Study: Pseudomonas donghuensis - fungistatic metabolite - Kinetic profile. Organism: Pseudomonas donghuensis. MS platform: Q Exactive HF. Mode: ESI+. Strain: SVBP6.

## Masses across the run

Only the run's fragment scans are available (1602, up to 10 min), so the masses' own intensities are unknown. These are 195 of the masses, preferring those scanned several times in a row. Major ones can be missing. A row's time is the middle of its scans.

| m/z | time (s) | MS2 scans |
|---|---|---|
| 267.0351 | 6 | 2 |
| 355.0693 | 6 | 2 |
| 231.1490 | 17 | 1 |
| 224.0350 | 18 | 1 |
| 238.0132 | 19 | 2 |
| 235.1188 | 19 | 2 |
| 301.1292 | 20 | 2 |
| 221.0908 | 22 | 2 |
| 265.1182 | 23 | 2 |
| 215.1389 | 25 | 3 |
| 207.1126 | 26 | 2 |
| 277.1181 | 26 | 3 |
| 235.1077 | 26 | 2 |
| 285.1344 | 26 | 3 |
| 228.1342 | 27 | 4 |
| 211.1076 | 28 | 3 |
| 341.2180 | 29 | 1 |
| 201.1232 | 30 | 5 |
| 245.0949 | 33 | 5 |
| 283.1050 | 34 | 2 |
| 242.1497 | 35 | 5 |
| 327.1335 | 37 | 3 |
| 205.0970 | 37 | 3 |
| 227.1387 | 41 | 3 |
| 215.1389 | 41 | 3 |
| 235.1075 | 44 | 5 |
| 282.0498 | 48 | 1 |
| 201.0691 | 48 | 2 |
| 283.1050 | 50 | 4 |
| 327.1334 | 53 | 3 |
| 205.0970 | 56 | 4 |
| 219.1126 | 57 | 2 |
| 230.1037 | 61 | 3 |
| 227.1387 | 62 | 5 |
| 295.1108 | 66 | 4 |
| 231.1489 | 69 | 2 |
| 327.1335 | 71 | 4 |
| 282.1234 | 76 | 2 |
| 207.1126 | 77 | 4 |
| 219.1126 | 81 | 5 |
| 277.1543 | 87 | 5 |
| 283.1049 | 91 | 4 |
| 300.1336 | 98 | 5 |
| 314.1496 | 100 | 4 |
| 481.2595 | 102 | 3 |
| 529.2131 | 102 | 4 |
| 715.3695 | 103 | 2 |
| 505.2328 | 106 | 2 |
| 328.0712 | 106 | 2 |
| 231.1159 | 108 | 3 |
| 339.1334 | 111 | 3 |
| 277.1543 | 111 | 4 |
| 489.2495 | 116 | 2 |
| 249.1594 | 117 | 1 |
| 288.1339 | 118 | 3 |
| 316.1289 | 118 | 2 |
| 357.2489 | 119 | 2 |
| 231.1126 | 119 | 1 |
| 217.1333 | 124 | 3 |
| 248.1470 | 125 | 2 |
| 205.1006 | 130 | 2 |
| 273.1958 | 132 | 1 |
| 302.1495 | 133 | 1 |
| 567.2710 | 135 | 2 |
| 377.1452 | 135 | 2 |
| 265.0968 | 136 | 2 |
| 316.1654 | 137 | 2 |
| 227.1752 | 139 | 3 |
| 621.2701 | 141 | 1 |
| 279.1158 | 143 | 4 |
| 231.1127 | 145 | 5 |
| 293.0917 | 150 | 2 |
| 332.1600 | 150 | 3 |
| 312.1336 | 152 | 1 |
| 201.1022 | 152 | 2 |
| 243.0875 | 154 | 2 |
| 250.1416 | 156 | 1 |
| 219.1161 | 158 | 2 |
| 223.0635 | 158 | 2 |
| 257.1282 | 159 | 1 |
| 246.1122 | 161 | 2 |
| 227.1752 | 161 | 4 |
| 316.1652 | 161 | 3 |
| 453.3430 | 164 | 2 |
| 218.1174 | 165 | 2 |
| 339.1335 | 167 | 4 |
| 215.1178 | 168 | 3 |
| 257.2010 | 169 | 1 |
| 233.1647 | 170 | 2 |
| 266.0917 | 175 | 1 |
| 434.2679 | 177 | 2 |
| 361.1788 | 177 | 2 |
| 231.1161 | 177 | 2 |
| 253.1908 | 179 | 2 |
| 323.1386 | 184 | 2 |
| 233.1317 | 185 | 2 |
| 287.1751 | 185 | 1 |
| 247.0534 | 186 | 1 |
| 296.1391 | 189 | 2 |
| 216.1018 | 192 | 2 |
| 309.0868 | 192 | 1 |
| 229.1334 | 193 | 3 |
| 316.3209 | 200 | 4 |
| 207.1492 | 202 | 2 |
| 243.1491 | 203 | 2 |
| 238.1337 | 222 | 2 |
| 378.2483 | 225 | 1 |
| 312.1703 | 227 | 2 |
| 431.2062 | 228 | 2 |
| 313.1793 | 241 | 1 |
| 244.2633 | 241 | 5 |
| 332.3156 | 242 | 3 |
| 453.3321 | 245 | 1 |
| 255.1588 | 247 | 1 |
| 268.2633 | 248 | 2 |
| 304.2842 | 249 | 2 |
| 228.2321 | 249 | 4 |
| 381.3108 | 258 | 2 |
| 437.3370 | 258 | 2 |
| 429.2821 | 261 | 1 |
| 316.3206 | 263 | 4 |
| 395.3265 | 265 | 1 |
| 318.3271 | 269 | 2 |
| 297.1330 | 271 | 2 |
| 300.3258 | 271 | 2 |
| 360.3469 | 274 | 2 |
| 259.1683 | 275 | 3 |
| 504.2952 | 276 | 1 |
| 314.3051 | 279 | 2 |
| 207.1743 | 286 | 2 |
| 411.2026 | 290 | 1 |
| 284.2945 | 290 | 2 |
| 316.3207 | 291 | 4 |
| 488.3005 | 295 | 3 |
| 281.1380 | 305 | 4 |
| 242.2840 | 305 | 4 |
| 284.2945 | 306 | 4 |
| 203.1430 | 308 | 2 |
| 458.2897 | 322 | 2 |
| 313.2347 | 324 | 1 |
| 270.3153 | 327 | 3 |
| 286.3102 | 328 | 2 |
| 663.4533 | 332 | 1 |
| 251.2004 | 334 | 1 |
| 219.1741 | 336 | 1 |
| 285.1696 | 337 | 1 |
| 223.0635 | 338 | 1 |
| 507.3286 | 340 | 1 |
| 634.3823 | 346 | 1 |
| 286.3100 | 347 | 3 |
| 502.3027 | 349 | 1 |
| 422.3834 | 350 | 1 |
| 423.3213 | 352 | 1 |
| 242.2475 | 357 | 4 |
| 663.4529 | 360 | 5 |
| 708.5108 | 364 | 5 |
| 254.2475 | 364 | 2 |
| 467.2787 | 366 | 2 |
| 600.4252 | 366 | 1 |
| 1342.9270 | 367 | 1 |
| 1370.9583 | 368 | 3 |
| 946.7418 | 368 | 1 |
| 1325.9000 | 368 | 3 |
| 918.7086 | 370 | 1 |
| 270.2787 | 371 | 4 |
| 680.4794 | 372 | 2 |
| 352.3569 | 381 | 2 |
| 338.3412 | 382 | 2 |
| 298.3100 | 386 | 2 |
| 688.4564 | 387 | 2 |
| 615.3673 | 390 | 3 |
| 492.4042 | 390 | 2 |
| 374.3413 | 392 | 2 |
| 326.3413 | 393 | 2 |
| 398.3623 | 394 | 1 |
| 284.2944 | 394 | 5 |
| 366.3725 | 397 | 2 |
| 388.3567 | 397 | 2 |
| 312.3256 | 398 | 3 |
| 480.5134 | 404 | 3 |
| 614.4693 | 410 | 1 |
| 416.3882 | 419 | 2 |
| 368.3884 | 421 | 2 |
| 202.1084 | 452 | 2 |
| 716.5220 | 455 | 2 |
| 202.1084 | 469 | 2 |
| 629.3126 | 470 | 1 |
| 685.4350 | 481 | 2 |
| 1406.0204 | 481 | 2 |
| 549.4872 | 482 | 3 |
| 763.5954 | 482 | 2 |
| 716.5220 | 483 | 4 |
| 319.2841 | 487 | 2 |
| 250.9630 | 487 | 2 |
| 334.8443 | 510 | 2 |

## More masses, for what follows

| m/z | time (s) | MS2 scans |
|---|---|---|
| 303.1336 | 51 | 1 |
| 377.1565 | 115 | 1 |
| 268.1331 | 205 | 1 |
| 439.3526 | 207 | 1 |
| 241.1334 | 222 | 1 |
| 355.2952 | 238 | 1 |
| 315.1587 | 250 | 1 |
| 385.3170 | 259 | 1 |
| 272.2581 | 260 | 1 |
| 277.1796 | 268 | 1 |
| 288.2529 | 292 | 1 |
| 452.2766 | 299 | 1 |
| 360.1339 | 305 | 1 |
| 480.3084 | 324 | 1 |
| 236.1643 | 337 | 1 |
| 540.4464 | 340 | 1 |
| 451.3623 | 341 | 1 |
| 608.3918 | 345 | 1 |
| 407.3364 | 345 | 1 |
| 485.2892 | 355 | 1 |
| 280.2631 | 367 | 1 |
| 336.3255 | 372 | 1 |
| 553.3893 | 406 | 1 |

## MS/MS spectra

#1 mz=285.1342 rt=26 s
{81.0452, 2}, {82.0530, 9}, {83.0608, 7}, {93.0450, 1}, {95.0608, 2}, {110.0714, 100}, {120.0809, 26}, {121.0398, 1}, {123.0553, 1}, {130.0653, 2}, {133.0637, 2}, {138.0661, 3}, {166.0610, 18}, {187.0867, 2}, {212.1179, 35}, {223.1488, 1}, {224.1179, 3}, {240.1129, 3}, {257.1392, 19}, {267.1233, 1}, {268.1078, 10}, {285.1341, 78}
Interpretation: Likely CYCLO(-HIS-PHE), O=C1NC(Cc2cnc[nH]2)C(=O)NC1Cc1ccccc1 or a close isomer (C15H16N4O2, [M+H]+). Confidence 0.71. Class: Carboxylic acids and derivatives.
Fragment ions:
285.1341 C15H17N4O2+ (precursor)
268.1078 C15H14N3O2+ loss of NH3
257.1392 C14H17N4O+ loss of CO
212.1179 C13H14N3+ loss of C2H3NO2
166.0610 C7H8N3O2+
120.0809 C8H10N+
110.0714 C5H8N3+
83.0608 C4H7N2+

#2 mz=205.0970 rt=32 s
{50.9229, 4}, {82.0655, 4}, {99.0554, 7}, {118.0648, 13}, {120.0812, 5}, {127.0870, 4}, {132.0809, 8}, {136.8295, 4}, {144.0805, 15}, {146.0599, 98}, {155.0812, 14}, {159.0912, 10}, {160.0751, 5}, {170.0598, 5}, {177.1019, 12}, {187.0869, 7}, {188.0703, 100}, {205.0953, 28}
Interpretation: C11H12N2O2, seen as [M+H]+. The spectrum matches Tryptophan, c1ccc2[nH]cc(CC(N)C(=O)O)c2c1 (MSI level 2). The spectrum does not separate it from O=C(O)CNCc1c[nH]c2ccccc12. Compound class: Indoles and derivatives.
Fragment ions:
205.0953 C11H13N2O2+ (precursor)
188.0703 C11H10NO2+ loss of NH3
170.0598 C11H8NO+ loss of H2O + NH3
160.0751 C10H10NO+ loss of CH3NO
159.0912 C10H11N2+ loss of CH2O2
146.0599 C9H8NO+ loss of C2H5NO
144.0805 C10H10N+ loss of CH3NO2
132.0809 C9H10N+ loss of C2H3NO2
118.0648 C8H8N+ loss of C3H5NO2

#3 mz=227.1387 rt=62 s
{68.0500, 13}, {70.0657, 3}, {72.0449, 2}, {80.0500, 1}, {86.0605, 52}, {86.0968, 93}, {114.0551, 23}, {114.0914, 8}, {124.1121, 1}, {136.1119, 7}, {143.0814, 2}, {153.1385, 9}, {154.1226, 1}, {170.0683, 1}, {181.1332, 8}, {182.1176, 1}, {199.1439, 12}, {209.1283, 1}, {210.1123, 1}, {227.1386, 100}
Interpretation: [M+H]+, C11H18N2O3, CC(C)CC1NC(=O)C2CC(O)CN2C1=O, cyclo(L-Leu-L-4-Hyp) [level 2] Regioisomers cannot be ruled out by MS2. Belongs to Organic acids and derivatives > Carboxylic acids and derivatives.
Fragment ions:
227.1386 C11H19N2O3+ (precursor)
199.1439 C10H19N2O2+ loss of CO
181.1332 C10H17N2O+ loss of CH2O2
153.1385 C9H17N2+ loss of C2H2O3
143.0814 C6H11N2O2+ loss of C5H8O
136.1119 C9H14N+ loss of C2H5NO3
114.0914 C6H12NO+
114.0551 C5H8NO2+
86.0968 C5H12N+
86.0605 C4H8NO+
68.0500 C4H6N+

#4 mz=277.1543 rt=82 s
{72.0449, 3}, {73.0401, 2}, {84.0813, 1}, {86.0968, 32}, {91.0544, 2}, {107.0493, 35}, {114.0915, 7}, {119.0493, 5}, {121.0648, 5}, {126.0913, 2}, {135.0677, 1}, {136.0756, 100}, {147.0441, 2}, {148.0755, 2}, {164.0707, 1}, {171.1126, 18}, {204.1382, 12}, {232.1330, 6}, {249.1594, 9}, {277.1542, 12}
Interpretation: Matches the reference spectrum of Cyclo(Tyr-Leu). Formula C15H20N2O3, ion [M+H]+, structure CC(C)CC1NC(=O)C(Cc2ccc(O)cc2)NC1=O. A positional isomer or stereoisomer could give the same spectrum. Belongs to Organic acids and derivatives / Carboxylic acids and derivatives.
Fragment ions:
277.1542 C15H21N2O3+ (precursor)
249.1594 C14H21N2O2+ loss of CO
232.1330 C14H18NO2+ loss of CH3NO
204.1382 C13H18NO+ loss of C2H3NO2
171.1126 C8H15N2O2+
164.0707 C9H10NO2+
148.0755 C9H10NO+
147.0441 C9H7O2+
136.0756 C8H10NO+
126.0913 C7H12NO+
121.0648 C8H9O+
119.0493 C8H7O+
114.0915 C6H12NO+
107.0493 C7H7O+
91.0544 C7H7+
86.0968 C5H12N+
84.0813 C5H10N+
73.0401 C2H5N2O+
72.0449 C3H6NO+

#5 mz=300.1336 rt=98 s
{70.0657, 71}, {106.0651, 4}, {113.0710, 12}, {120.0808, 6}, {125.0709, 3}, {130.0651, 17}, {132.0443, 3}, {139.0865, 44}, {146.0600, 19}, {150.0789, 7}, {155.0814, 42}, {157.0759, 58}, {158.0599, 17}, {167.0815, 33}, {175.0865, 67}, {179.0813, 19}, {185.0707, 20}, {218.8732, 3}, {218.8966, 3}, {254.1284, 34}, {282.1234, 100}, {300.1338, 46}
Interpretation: [M+H]+ of C16H17N3O3; a weak lead is O=C1C2CC3(O)c4ccccc4NC3N2C(=O)C2CCCN12 or something close to it. Confidence 0.53. Class: Indoles and derivatives.
Fragment ions:
300.1338 C16H18N3O3+ (precursor)
282.1234 C16H16N3O2+ loss of H2O
254.1284 C15H16N3O+ loss of CH2O2
185.0707 C11H9N2O+
179.0813 C9H11N2O2+
175.0865 C10H11N2O+
167.0815 C8H11N2O2+
158.0599 C10H8NO+
157.0759 C10H9N2+
155.0814 C7H11N2O2+
146.0600 C9H8NO+
139.0865 C7H11N2O+
130.0651 C9H8N+
120.0808 C8H10N+
113.0710 C5H9N2O+
70.0657 C4H8N+

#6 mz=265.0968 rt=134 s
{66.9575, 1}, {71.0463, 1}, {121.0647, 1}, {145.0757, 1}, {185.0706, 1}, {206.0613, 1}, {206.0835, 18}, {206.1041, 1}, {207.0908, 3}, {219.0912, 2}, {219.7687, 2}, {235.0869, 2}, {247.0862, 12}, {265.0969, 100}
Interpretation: [M+H]+ of C16H12N2O2, probably Perlolyrine, OCc1ccc(-c2nccc3c2[nH]c2ccccc23)o1. Confidence 0.71.
Possible structures for C16H12N2O2 [M+H]+ (probability):
0.71 Perlolyrine, OCc1ccc(-c2nccc3c2[nH]c2ccccc23)o1
0.29 something else
Fragment ions:
265.0969 C16H13N2O2+ (precursor)
247.0862 C16H11N2O+ loss of H2O
235.0869 C15H11N2O+ loss of CH2O
219.0912 C15H11N2+ loss of CH2O2
206.0835 C14H10N2+•
185.0706 C11H9N2O+ loss of C5H4O
145.0757 C9H9N2+
121.0647 C8H9O+

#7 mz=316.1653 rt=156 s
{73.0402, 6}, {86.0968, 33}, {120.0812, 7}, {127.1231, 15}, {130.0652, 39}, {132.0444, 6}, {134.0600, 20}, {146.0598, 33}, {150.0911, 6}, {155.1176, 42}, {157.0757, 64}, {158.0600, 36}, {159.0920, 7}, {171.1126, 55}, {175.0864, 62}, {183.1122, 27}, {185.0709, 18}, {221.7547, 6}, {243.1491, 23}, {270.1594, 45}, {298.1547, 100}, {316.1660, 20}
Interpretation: [M+H]+ of C17H21N3O3; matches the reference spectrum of CC(C)CC1NC(=O)C2CC3(O)c4ccccc4NC3N2C1=O. Stereochemistry is not determined. Belongs to Organoheterocyclic compounds > Indoles and derivatives.
Fragment ions:
316.1660 C17H22N3O3+ (precursor)
298.1547 C17H20N3O2+ loss of H2O
270.1594 C16H20N3O+ loss of CH2O2
243.1491 C15H19N2O+ loss of C2H3NO2
185.0709 C11H9N2O+
183.1122 C9H15N2O2+
175.0864 C10H11N2O+
171.1126 C8H15N2O2+
159.0920 C10H11N2+
158.0600 C10H8NO+
157.0757 C10H9N2+
155.1176 C8H15N2O+
150.0911 C9H12NO+
146.0598 C9H8NO+
134.0600 C8H8NO+
132.0444 C8H6NO+
130.0652 C9H8N+
127.1231 C7H15N2+
120.0812 C8H10N+
86.0968 C5H12N+
73.0402 C2H5N2O+

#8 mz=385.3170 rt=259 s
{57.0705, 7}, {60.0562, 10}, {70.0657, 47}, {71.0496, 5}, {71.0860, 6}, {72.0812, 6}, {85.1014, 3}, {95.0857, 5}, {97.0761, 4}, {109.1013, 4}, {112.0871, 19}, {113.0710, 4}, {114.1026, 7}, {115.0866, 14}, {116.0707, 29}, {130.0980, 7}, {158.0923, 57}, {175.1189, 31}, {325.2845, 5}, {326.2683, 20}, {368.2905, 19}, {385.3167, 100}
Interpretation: [M+H]+ of C14:0 N-Acyl Arginine (C20H40N4O3); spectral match. CCCCCCCCCCCCCC(=O)NC(CCCN=C(N)N)C(=O)O The spectrum does not place double bonds or branches.
Fragment ions:
385.3167 C20H41N4O3+ (precursor)
368.2905 C20H38N3O3+ loss of NH3
325.2845 C19H37N2O2+ loss of CH4N2O
175.1189 C6H15N4O2+
158.0923 C6H12N3O2+
130.0980 C5H12N3O+
116.0707 C5H10NO2+
115.0866 C5H11N2O+
114.1026 C5H12N3+
113.0710 C5H9N2O+
112.0871 C5H10N3+
109.1013 C8H13+
97.0761 C5H9N2+
95.0857 C7H11+
85.1014 C6H13+
72.0812 C4H10N+
71.0860 C5H11+
71.0496 C4H7O+
70.0657 C4H8N+
57.0705 C4H9+

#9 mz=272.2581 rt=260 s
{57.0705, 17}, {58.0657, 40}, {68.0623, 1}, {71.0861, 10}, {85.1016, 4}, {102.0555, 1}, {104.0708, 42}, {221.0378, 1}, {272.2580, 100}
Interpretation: Likely 2-(Dodecyldimethylammonio)acetate, CCCCCCCCCCCC[N+](C)(C)CC(=O)[O-] or a close isomer (C16H33NO2, [M+H]+). Confidence 0.82. Class: Carboxylic acids and derivatives.
Fragment ions:
272.2580 C16H34NO2+ (precursor)
104.0708 C4H10NO2+
85.1016 C6H13+
71.0861 C5H11+
58.0657 C3H8N+
57.0705 C4H9+

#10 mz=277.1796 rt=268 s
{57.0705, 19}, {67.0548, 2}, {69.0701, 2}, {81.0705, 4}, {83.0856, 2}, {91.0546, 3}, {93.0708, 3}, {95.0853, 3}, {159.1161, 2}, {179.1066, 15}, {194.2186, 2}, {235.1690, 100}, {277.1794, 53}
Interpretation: [M+H]+ of C17H24O3; a weak lead is (2,6-ditert-butyl-4-formylphenyl) acetate, CC(=O)Oc1c(C(C)(C)C)cc(C=O)cc1C(C)(C)C or something close to it. Confidence 0.50.
Possible structures for C17H24O3 [M+H]+ (probability):
0.38 (2,6-ditert-butyl-4-formylphenyl) acetate, CC(=O)Oc1c(C(C)(C)C)cc(C=O)cc1C(C)(C)C
0.05 (2,4-ditert-butyl-6-formylphenyl) acetate, CC(=O)Oc1c(C=O)cc(C(C)(C)C)cc1C(C)(C)C
0.03 (3,6-ditert-butyl-2-formylphenyl) acetate, CC(=O)Oc1c(C(C)(C)C)ccc(C(C)(C)C)c1C=O
0.03 CC(=O)OC=C1C=C(C(C)(C)C)C(=O)C(C(C)(C)C)=C1
0.51 something else
Fragment ions:
277.1794 C17H25O3+ (precursor)
235.1690 C15H23O2+ loss of C2H2O
179.1066 C11H15O2+ loss of C6H10O
57.0705 C4H9+

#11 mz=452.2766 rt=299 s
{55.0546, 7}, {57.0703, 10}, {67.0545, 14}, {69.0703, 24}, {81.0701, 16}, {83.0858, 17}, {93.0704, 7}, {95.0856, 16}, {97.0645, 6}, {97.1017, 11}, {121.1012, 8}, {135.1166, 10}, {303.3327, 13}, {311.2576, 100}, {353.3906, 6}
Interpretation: Fragments are those of a lysophosphatidylethanolamine. Mass fits LPE 16:1, C21H42NO7P, as [M+H]+. The chain is known only by its carbons and double bonds.
Fragment ions:
311.2576 C19H35O3+
135.1166 C10H15+
121.1012 C9H13+
97.1017 C7H13+
97.0645 C6H9O+
95.0856 C7H11+
93.0704 C7H9+
83.0858 C6H11+
81.0701 C6H9+
69.0703 C5H9+
67.0545 C5H7+
57.0703 C4H9+
55.0546 C4H7+

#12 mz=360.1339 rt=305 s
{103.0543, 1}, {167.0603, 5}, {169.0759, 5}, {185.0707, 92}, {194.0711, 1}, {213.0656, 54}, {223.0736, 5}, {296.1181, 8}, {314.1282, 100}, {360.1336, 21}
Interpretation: [M+H]+ of C21H17N3O3, probably O=C(NC(Cc1ccccc1)C(=O)O)c1nccc2c1[nH]c1ccccc12. Confidence 0.74. Class: Carboxylic acids and derivatives.
Possible structures for C21H17N3O3 [M+H]+ (probability):
0.74 O=C(NC(Cc1ccccc1)C(=O)O)c1nccc2c1[nH]c1ccccc12
0.26 something else
Fragment ions:
360.1336 C21H18N3O3+ (precursor)
314.1282 C20H16N3O+ loss of CH2O2
296.1181 C20H14N3+ loss of CH2O2 + H2O
213.0656 C12H9N2O2+
185.0707 C11H9N2O+
169.0759 C11H9N2+ from *c1nccc2c1[nH]c1ccccc12
167.0603 C11H7N2+ from *c1nccc2c1[nH]c1ccccc12

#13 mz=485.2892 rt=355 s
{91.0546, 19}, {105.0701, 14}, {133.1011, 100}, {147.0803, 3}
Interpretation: [M+H]+ of C29H40O6, probably CCCc1ccc(C2OC(C(O)CO)C3OC(c4ccc(CCC)cc4)OC(CCC)C3O2)cc1. Confidence 0.87. Class: Benzene and substituted derivatives.
Possible structures for C29H40O6 [M+H]+ (probability):
0.87 CCCc1ccc(C2OC(C(O)CO)C3OC(c4ccc(CCC)cc4)OC(CCC)C3O2)cc1
0.13 something else
Fragment ions:
133.1011 C10H13+
105.0701 C8H9+
91.0546 C7H7+ benzyl/tropylium

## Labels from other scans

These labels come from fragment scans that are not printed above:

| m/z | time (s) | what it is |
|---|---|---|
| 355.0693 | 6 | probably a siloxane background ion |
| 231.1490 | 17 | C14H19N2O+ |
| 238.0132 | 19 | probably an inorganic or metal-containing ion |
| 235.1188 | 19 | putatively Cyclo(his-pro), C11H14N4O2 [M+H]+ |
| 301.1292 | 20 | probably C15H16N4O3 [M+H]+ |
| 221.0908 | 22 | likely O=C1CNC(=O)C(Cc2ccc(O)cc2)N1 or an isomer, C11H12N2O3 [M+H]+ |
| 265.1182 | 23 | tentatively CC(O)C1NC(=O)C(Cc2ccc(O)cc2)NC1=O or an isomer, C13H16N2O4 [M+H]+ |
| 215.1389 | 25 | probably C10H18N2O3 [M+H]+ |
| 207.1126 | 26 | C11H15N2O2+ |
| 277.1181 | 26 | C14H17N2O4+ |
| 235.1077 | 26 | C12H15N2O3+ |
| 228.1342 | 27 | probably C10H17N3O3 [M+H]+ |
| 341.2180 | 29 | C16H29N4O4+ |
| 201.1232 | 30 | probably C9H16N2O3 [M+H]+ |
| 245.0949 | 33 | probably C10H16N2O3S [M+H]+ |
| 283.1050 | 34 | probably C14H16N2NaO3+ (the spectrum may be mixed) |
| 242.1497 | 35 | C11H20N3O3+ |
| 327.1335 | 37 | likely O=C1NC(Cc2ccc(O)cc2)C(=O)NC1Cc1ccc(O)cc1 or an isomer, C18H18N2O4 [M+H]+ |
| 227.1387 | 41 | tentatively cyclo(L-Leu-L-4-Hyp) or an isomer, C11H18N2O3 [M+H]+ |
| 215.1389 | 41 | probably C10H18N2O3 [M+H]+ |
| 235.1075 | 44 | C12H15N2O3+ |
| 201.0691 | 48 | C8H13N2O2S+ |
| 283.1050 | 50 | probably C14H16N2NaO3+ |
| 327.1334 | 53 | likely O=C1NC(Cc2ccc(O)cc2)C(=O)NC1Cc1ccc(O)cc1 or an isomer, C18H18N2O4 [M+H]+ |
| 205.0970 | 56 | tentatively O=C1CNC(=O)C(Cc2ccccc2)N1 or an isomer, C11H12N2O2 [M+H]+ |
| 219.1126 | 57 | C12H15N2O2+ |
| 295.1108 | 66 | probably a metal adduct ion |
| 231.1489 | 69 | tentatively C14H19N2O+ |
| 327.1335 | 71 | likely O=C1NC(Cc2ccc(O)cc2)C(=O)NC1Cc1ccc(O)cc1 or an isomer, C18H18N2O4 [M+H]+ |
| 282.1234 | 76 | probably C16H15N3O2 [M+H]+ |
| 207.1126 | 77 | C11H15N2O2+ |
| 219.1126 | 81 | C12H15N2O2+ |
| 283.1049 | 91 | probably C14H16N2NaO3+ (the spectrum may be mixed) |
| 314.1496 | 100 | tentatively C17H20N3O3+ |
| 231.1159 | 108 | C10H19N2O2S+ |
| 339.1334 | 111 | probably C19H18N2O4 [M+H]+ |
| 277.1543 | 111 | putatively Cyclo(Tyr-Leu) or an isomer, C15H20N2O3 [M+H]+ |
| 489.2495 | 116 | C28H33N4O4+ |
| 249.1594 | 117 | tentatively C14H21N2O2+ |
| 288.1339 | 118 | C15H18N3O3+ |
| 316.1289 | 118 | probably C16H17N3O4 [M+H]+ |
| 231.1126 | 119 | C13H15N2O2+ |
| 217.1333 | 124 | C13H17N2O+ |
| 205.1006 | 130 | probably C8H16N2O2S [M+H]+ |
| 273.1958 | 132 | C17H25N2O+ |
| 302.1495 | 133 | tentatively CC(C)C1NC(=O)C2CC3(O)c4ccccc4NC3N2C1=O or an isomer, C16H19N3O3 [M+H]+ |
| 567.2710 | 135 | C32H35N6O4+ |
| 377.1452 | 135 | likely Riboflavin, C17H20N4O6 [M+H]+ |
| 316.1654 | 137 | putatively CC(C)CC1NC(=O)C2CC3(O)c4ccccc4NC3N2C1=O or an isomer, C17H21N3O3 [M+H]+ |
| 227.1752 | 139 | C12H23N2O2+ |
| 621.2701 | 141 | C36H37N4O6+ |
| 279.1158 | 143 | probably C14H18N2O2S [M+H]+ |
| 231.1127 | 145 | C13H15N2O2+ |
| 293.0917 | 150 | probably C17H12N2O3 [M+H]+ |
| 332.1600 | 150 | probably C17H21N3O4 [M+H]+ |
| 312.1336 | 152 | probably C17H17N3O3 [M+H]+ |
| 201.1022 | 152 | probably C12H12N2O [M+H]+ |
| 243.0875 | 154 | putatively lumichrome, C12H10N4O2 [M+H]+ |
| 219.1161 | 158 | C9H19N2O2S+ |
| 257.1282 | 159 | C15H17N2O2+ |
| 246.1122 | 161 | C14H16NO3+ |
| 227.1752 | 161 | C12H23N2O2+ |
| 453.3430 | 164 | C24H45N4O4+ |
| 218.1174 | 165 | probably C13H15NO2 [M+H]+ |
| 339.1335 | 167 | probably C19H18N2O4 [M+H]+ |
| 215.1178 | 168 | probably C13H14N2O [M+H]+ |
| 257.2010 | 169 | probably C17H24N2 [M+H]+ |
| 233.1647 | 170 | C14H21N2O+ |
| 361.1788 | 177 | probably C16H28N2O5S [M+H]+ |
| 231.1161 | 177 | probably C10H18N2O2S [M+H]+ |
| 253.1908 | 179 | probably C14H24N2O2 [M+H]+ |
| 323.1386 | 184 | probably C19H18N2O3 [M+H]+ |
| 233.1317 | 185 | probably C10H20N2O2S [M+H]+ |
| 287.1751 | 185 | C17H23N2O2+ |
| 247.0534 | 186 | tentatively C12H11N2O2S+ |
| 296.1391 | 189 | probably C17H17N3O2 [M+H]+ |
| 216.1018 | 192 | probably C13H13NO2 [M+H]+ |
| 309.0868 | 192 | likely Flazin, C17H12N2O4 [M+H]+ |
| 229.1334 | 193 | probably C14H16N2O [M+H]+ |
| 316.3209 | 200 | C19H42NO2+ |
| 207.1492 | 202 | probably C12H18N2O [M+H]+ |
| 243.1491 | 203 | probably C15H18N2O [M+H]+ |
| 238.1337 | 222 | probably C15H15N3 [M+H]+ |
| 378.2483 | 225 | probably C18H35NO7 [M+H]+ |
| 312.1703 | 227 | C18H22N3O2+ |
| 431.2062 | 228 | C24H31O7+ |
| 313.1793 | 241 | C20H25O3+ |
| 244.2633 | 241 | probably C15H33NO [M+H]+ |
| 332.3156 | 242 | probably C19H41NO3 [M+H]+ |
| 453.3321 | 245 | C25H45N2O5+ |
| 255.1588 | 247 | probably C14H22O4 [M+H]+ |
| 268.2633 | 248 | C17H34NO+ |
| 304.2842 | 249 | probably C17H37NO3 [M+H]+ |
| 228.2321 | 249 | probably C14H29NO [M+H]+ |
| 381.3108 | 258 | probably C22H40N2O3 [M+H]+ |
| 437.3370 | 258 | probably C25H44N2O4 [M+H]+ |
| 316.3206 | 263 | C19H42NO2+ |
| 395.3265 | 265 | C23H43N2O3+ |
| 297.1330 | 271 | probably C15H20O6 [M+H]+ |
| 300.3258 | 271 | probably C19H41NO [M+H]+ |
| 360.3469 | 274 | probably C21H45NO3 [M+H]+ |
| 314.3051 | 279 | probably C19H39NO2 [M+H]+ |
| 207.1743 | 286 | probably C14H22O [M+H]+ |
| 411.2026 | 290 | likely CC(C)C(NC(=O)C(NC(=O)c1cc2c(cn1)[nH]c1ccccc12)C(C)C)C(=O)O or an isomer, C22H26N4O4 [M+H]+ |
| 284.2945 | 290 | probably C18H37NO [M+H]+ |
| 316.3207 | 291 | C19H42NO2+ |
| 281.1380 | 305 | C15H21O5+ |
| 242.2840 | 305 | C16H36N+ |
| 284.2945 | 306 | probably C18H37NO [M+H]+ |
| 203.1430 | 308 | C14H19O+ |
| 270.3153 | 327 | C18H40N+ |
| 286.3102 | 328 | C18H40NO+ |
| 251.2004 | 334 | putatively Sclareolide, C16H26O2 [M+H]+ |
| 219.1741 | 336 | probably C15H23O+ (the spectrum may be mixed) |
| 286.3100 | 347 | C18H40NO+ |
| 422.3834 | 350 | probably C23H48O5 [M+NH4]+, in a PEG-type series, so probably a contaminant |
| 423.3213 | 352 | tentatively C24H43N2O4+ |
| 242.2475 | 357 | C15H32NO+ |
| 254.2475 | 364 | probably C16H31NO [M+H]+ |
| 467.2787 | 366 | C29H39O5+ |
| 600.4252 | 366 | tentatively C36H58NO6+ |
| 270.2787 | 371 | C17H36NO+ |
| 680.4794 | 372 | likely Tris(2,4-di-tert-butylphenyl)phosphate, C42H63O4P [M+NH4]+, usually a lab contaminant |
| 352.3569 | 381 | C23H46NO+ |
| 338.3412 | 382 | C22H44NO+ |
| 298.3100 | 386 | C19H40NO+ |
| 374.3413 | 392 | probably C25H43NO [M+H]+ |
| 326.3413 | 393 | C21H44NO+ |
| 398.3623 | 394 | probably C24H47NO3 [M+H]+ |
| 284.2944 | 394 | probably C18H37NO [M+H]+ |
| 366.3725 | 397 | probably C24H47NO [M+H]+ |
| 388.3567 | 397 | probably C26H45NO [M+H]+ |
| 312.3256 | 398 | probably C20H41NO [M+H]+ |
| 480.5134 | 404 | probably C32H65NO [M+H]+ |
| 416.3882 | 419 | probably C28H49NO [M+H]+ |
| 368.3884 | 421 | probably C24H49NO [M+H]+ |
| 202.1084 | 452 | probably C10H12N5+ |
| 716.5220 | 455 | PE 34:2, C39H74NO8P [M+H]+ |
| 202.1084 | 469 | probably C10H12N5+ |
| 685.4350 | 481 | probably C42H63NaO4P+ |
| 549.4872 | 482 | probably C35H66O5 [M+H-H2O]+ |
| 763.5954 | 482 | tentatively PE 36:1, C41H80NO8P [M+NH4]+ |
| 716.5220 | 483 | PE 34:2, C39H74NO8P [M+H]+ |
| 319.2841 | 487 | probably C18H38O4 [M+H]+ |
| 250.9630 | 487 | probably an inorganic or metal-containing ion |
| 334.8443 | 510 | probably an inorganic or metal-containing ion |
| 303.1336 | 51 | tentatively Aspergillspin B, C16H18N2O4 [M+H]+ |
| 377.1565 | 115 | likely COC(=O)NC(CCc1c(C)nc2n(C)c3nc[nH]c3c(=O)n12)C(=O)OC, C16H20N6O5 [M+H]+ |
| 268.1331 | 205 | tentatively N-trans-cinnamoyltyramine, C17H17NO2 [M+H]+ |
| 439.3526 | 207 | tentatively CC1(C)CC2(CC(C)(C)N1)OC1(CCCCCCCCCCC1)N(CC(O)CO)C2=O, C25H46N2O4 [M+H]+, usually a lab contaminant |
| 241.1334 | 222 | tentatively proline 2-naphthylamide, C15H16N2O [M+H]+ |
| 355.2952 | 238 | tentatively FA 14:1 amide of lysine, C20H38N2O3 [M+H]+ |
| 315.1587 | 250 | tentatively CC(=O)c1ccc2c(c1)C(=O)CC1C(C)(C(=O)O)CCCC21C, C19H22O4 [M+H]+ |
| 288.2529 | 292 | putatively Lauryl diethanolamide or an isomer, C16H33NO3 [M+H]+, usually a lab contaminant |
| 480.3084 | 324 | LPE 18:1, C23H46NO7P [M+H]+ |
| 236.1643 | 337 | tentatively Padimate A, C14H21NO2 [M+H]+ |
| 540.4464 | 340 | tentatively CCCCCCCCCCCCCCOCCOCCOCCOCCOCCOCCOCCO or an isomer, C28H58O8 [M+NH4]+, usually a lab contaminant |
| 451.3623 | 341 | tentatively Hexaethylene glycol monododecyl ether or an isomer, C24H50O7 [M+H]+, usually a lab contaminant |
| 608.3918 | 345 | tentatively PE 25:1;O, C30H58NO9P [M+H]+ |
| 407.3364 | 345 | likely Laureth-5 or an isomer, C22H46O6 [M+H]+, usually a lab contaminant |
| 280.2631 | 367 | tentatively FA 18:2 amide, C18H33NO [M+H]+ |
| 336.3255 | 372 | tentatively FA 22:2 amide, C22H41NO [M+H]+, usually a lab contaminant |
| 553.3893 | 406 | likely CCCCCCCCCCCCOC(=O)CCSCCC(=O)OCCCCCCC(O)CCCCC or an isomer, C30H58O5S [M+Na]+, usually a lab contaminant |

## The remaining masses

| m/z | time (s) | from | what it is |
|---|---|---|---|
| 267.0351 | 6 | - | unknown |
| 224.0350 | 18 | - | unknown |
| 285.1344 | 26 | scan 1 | likely CYCLO(-HIS-PHE) or an isomer, C15H16N4O2 [M+H]+ |
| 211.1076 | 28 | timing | probably [M+H-NH3]+ of the molecule that gives 228.1342 (C10H17N3O3) |
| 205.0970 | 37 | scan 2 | putatively Tryptophan or an isomer, C11H12N2O2 [M+H]+ |
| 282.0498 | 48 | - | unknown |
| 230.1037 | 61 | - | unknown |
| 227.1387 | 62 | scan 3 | putatively cyclo(L-Leu-L-4-Hyp) or an isomer, C11H18N2O3 [M+H]+ |
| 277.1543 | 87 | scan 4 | putatively Cyclo(Tyr-Leu) or an isomer, C15H20N2O3 [M+H]+ |
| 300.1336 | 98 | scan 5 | tentatively O=C1C2CC3(O)c4ccccc4NC3N2C(=O)C2CCCN12 or an isomer, C16H17N3O3 [M+H]+ |
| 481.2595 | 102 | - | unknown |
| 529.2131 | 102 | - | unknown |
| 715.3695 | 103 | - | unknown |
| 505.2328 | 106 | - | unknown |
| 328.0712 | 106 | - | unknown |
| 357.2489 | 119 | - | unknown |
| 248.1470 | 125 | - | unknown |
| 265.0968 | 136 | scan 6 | likely Perlolyrine, C16H12N2O2 [M+H]+ |
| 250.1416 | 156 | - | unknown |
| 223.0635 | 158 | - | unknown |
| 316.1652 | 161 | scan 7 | putatively CC(C)CC1NC(=O)C2CC3(O)c4ccccc4NC3N2C1=O or an isomer, C17H21N3O3 [M+H]+ |
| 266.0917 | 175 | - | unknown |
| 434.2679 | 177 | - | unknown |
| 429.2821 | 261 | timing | probably [M+2Na-H]+ of the molecule that gives 385.3170 (putatively C14:0 N-Acyl Arginine or an isomer) |
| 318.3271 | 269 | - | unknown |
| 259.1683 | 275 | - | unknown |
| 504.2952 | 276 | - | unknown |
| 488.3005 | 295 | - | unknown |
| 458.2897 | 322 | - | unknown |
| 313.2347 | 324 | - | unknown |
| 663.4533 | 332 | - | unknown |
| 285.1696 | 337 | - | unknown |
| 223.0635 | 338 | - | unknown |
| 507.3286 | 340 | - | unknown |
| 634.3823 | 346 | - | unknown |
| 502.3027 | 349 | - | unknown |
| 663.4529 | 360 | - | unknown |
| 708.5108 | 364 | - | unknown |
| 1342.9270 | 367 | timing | probably [2M+NH4]+ of the molecule that gives 680.4794 (likely Tris(2,4-di-tert-butylphenyl)phosphate), usually a lab contaminant |
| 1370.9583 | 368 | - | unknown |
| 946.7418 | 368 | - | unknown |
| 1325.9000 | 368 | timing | probably [2M+H]+ of the molecule that gives 680.4794 (likely Tris(2,4-di-tert-butylphenyl)phosphate), usually a lab contaminant |
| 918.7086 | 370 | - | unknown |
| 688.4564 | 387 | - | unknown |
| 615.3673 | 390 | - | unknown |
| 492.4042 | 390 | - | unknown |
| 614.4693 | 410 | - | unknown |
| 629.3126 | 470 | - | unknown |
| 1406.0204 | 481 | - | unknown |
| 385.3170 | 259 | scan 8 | putatively C14:0 N-Acyl Arginine or an isomer, C20H40N4O3 [M+H]+ |
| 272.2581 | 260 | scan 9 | likely 2-(Dodecyldimethylammonio)acetate or an isomer, C16H33NO2 [M+H]+, usually a lab contaminant |
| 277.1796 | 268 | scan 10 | tentatively (2,6-ditert-butyl-4-formylphenyl) acetate or an isomer, C17H24O3 [M+H]+, usually a lab contaminant |
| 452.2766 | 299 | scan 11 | LPE 16:1, C21H42NO7P [M+H]+ |
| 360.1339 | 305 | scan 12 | likely O=C(NC(Cc1ccccc1)C(=O)O)c1nccc2c1[nH]c1ccccc12, C21H17N3O3 [M+H]+ |
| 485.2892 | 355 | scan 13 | likely CCCc1ccc(C2OC(C(O)CO)C3OC(c4ccc(CCC)cc4)OC(CCC)C3O2)cc1, C29H40O6 [M+H]+ |

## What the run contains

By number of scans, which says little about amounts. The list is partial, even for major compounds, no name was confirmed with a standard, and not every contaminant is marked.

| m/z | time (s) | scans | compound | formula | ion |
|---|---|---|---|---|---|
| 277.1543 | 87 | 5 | putatively Cyclo(Tyr-Leu) or an isomer | C15H20N2O3 | [M+H]+ |
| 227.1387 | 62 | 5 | putatively cyclo(L-Leu-L-4-Hyp) or an isomer | C11H18N2O3 | [M+H]+ |
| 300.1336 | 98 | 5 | tentatively O=C1C2CC3(O)c4ccccc4NC3N2C(=O)C2CCCN12 or an isomer | C16H17N3O3 | [M+H]+ |
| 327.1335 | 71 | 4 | likely O=C1NC(Cc2ccc(O)cc2)C(=O)NC1Cc1ccc(O)cc1 or an isomer | C18H18N2O4 | [M+H]+ |
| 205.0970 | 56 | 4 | tentatively O=C1CNC(=O)C(Cc2ccccc2)N1 or an isomer | C11H12N2O2 | [M+H]+ |
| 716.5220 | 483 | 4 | PE 34:2 | C39H74NO8P | [M+H]+ |
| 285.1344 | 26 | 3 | likely CYCLO(-HIS-PHE) or an isomer | C15H16N4O2 | [M+H]+ |
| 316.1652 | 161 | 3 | putatively CC(C)CC1NC(=O)C2CC3(O)c4ccccc4NC3N2C1=O or an isomer | C17H21N3O3 | [M+H]+ |
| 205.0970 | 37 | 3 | putatively Tryptophan or an isomer | C11H12N2O2 | [M+H]+ |
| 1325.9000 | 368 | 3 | likely Tris(2,4-di-tert-butylphenyl)phosphate, usually a lab contaminant | C42H63O4P | probably [2M+H]+ |
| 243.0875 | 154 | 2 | putatively lumichrome | C12H10N4O2 | [M+H]+ |
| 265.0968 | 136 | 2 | likely Perlolyrine | C16H12N2O2 | [M+H]+ |
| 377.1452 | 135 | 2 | likely Riboflavin | C17H20N4O6 | [M+H]+ |
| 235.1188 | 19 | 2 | putatively Cyclo(his-pro) | C11H14N4O2 | [M+H]+ |
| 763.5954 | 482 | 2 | tentatively PE 36:1 | C41H80NO8P | [M+NH4]+ |
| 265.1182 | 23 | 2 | tentatively CC(O)C1NC(=O)C(Cc2ccc(O)cc2)NC1=O or an isomer | C13H16N2O4 | [M+H]+ |
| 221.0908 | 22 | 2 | likely O=C1CNC(=O)C(Cc2ccc(O)cc2)N1 or an isomer | C11H12N2O3 | [M+H]+ |
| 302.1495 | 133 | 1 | tentatively CC(C)C1NC(=O)C2CC3(O)c4ccccc4NC3N2C1=O or an isomer | C16H19N3O3 | [M+H]+ |
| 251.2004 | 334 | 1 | putatively Sclareolide | C16H26O2 | [M+H]+ |
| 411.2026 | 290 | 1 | likely CC(C)C(NC(=O)C(NC(=O)c1cc2c(cn1)[nH]c1ccccc12)C(C)C)C(=O)O or an isomer | C22H26N4O4 | [M+H]+ |
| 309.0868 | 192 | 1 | likely Flazin | C17H12N2O4 | [M+H]+ |
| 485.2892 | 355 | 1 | likely CCCc1ccc(C2OC(C(O)CO)C3OC(c4ccc(CCC)cc4)OC(CCC)C3O2)cc1 | C29H40O6 | [M+H]+ |
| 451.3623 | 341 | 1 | tentatively Hexaethylene glycol monododecyl ether or an isomer, usually a lab contaminant | C24H50O7 | [M+H]+ |
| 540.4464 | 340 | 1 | tentatively CCCCCCCCCCCCCCOCCOCCOCCOCCOCCOCCOCCO or an isomer, usually a lab contaminant | C28H58O8 | [M+NH4]+ |
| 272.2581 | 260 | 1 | likely 2-(Dodecyldimethylammonio)acetate or an isomer, usually a lab contaminant | C16H33NO2 | [M+H]+ |
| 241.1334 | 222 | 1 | tentatively proline 2-naphthylamide | C15H16N2O | [M+H]+ |
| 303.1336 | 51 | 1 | tentatively Aspergillspin B | C16H18N2O4 | [M+H]+ |
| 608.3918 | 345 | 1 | tentatively PE 25:1;O | C30H58NO9P | [M+H]+ |
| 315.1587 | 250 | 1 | tentatively CC(=O)c1ccc2c(c1)C(=O)CC1C(C)(C(=O)O)CCCC21C | C19H22O4 | [M+H]+ |
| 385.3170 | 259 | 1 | putatively C14:0 N-Acyl Arginine or an isomer | C20H40N4O3 | [M+H]+ |
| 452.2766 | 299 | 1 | LPE 16:1 | C21H42NO7P | [M+H]+ |
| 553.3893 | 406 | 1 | likely CCCCCCCCCCCCOC(=O)CCSCCC(=O)OCCCCCCC(O)CCCCC or an isomer, usually a lab contaminant | C30H58O5S | [M+Na]+ |
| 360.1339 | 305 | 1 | likely O=C(NC(Cc1ccccc1)C(=O)O)c1nccc2c1[nH]c1ccccc12 | C21H17N3O3 | [M+H]+ |
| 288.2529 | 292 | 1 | putatively Lauryl diethanolamide or an isomer, usually a lab contaminant | C16H33NO3 | [M+H]+ |
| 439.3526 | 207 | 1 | tentatively CC1(C)CC2(CC(C)(C)N1)OC1(CCCCCCCCCCC1)N(CC(O)CO)C2=O, usually a lab contaminant | C25H46N2O4 | [M+H]+ |
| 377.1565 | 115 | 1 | likely COC(=O)NC(CCc1c(C)nc2n(C)c3nc[nH]c3c(=O)n12)C(=O)OC | C16H20N6O5 | [M+H]+ |
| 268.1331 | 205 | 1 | tentatively N-trans-cinnamoyltyramine | C17H17NO2 | [M+H]+ |
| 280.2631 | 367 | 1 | tentatively FA 18:2 amide | C18H33NO | [M+H]+ |
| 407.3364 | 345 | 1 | likely Laureth-5 or an isomer, usually a lab contaminant | C22H46O6 | [M+H]+ |
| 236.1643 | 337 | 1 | tentatively Padimate A | C14H21NO2 | [M+H]+ |
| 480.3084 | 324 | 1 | LPE 18:1 | C23H46NO7P | [M+H]+ |
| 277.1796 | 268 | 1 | tentatively (2,6-ditert-butyl-4-formylphenyl) acetate or an isomer, usually a lab contaminant | C17H24O3 | [M+H]+ |
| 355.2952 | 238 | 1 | tentatively FA 14:1 amide of lysine | C20H38N2O3 | [M+H]+ |
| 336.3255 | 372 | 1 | tentatively FA 22:2 amide, usually a lab contaminant | C22H41NO | [M+H]+ |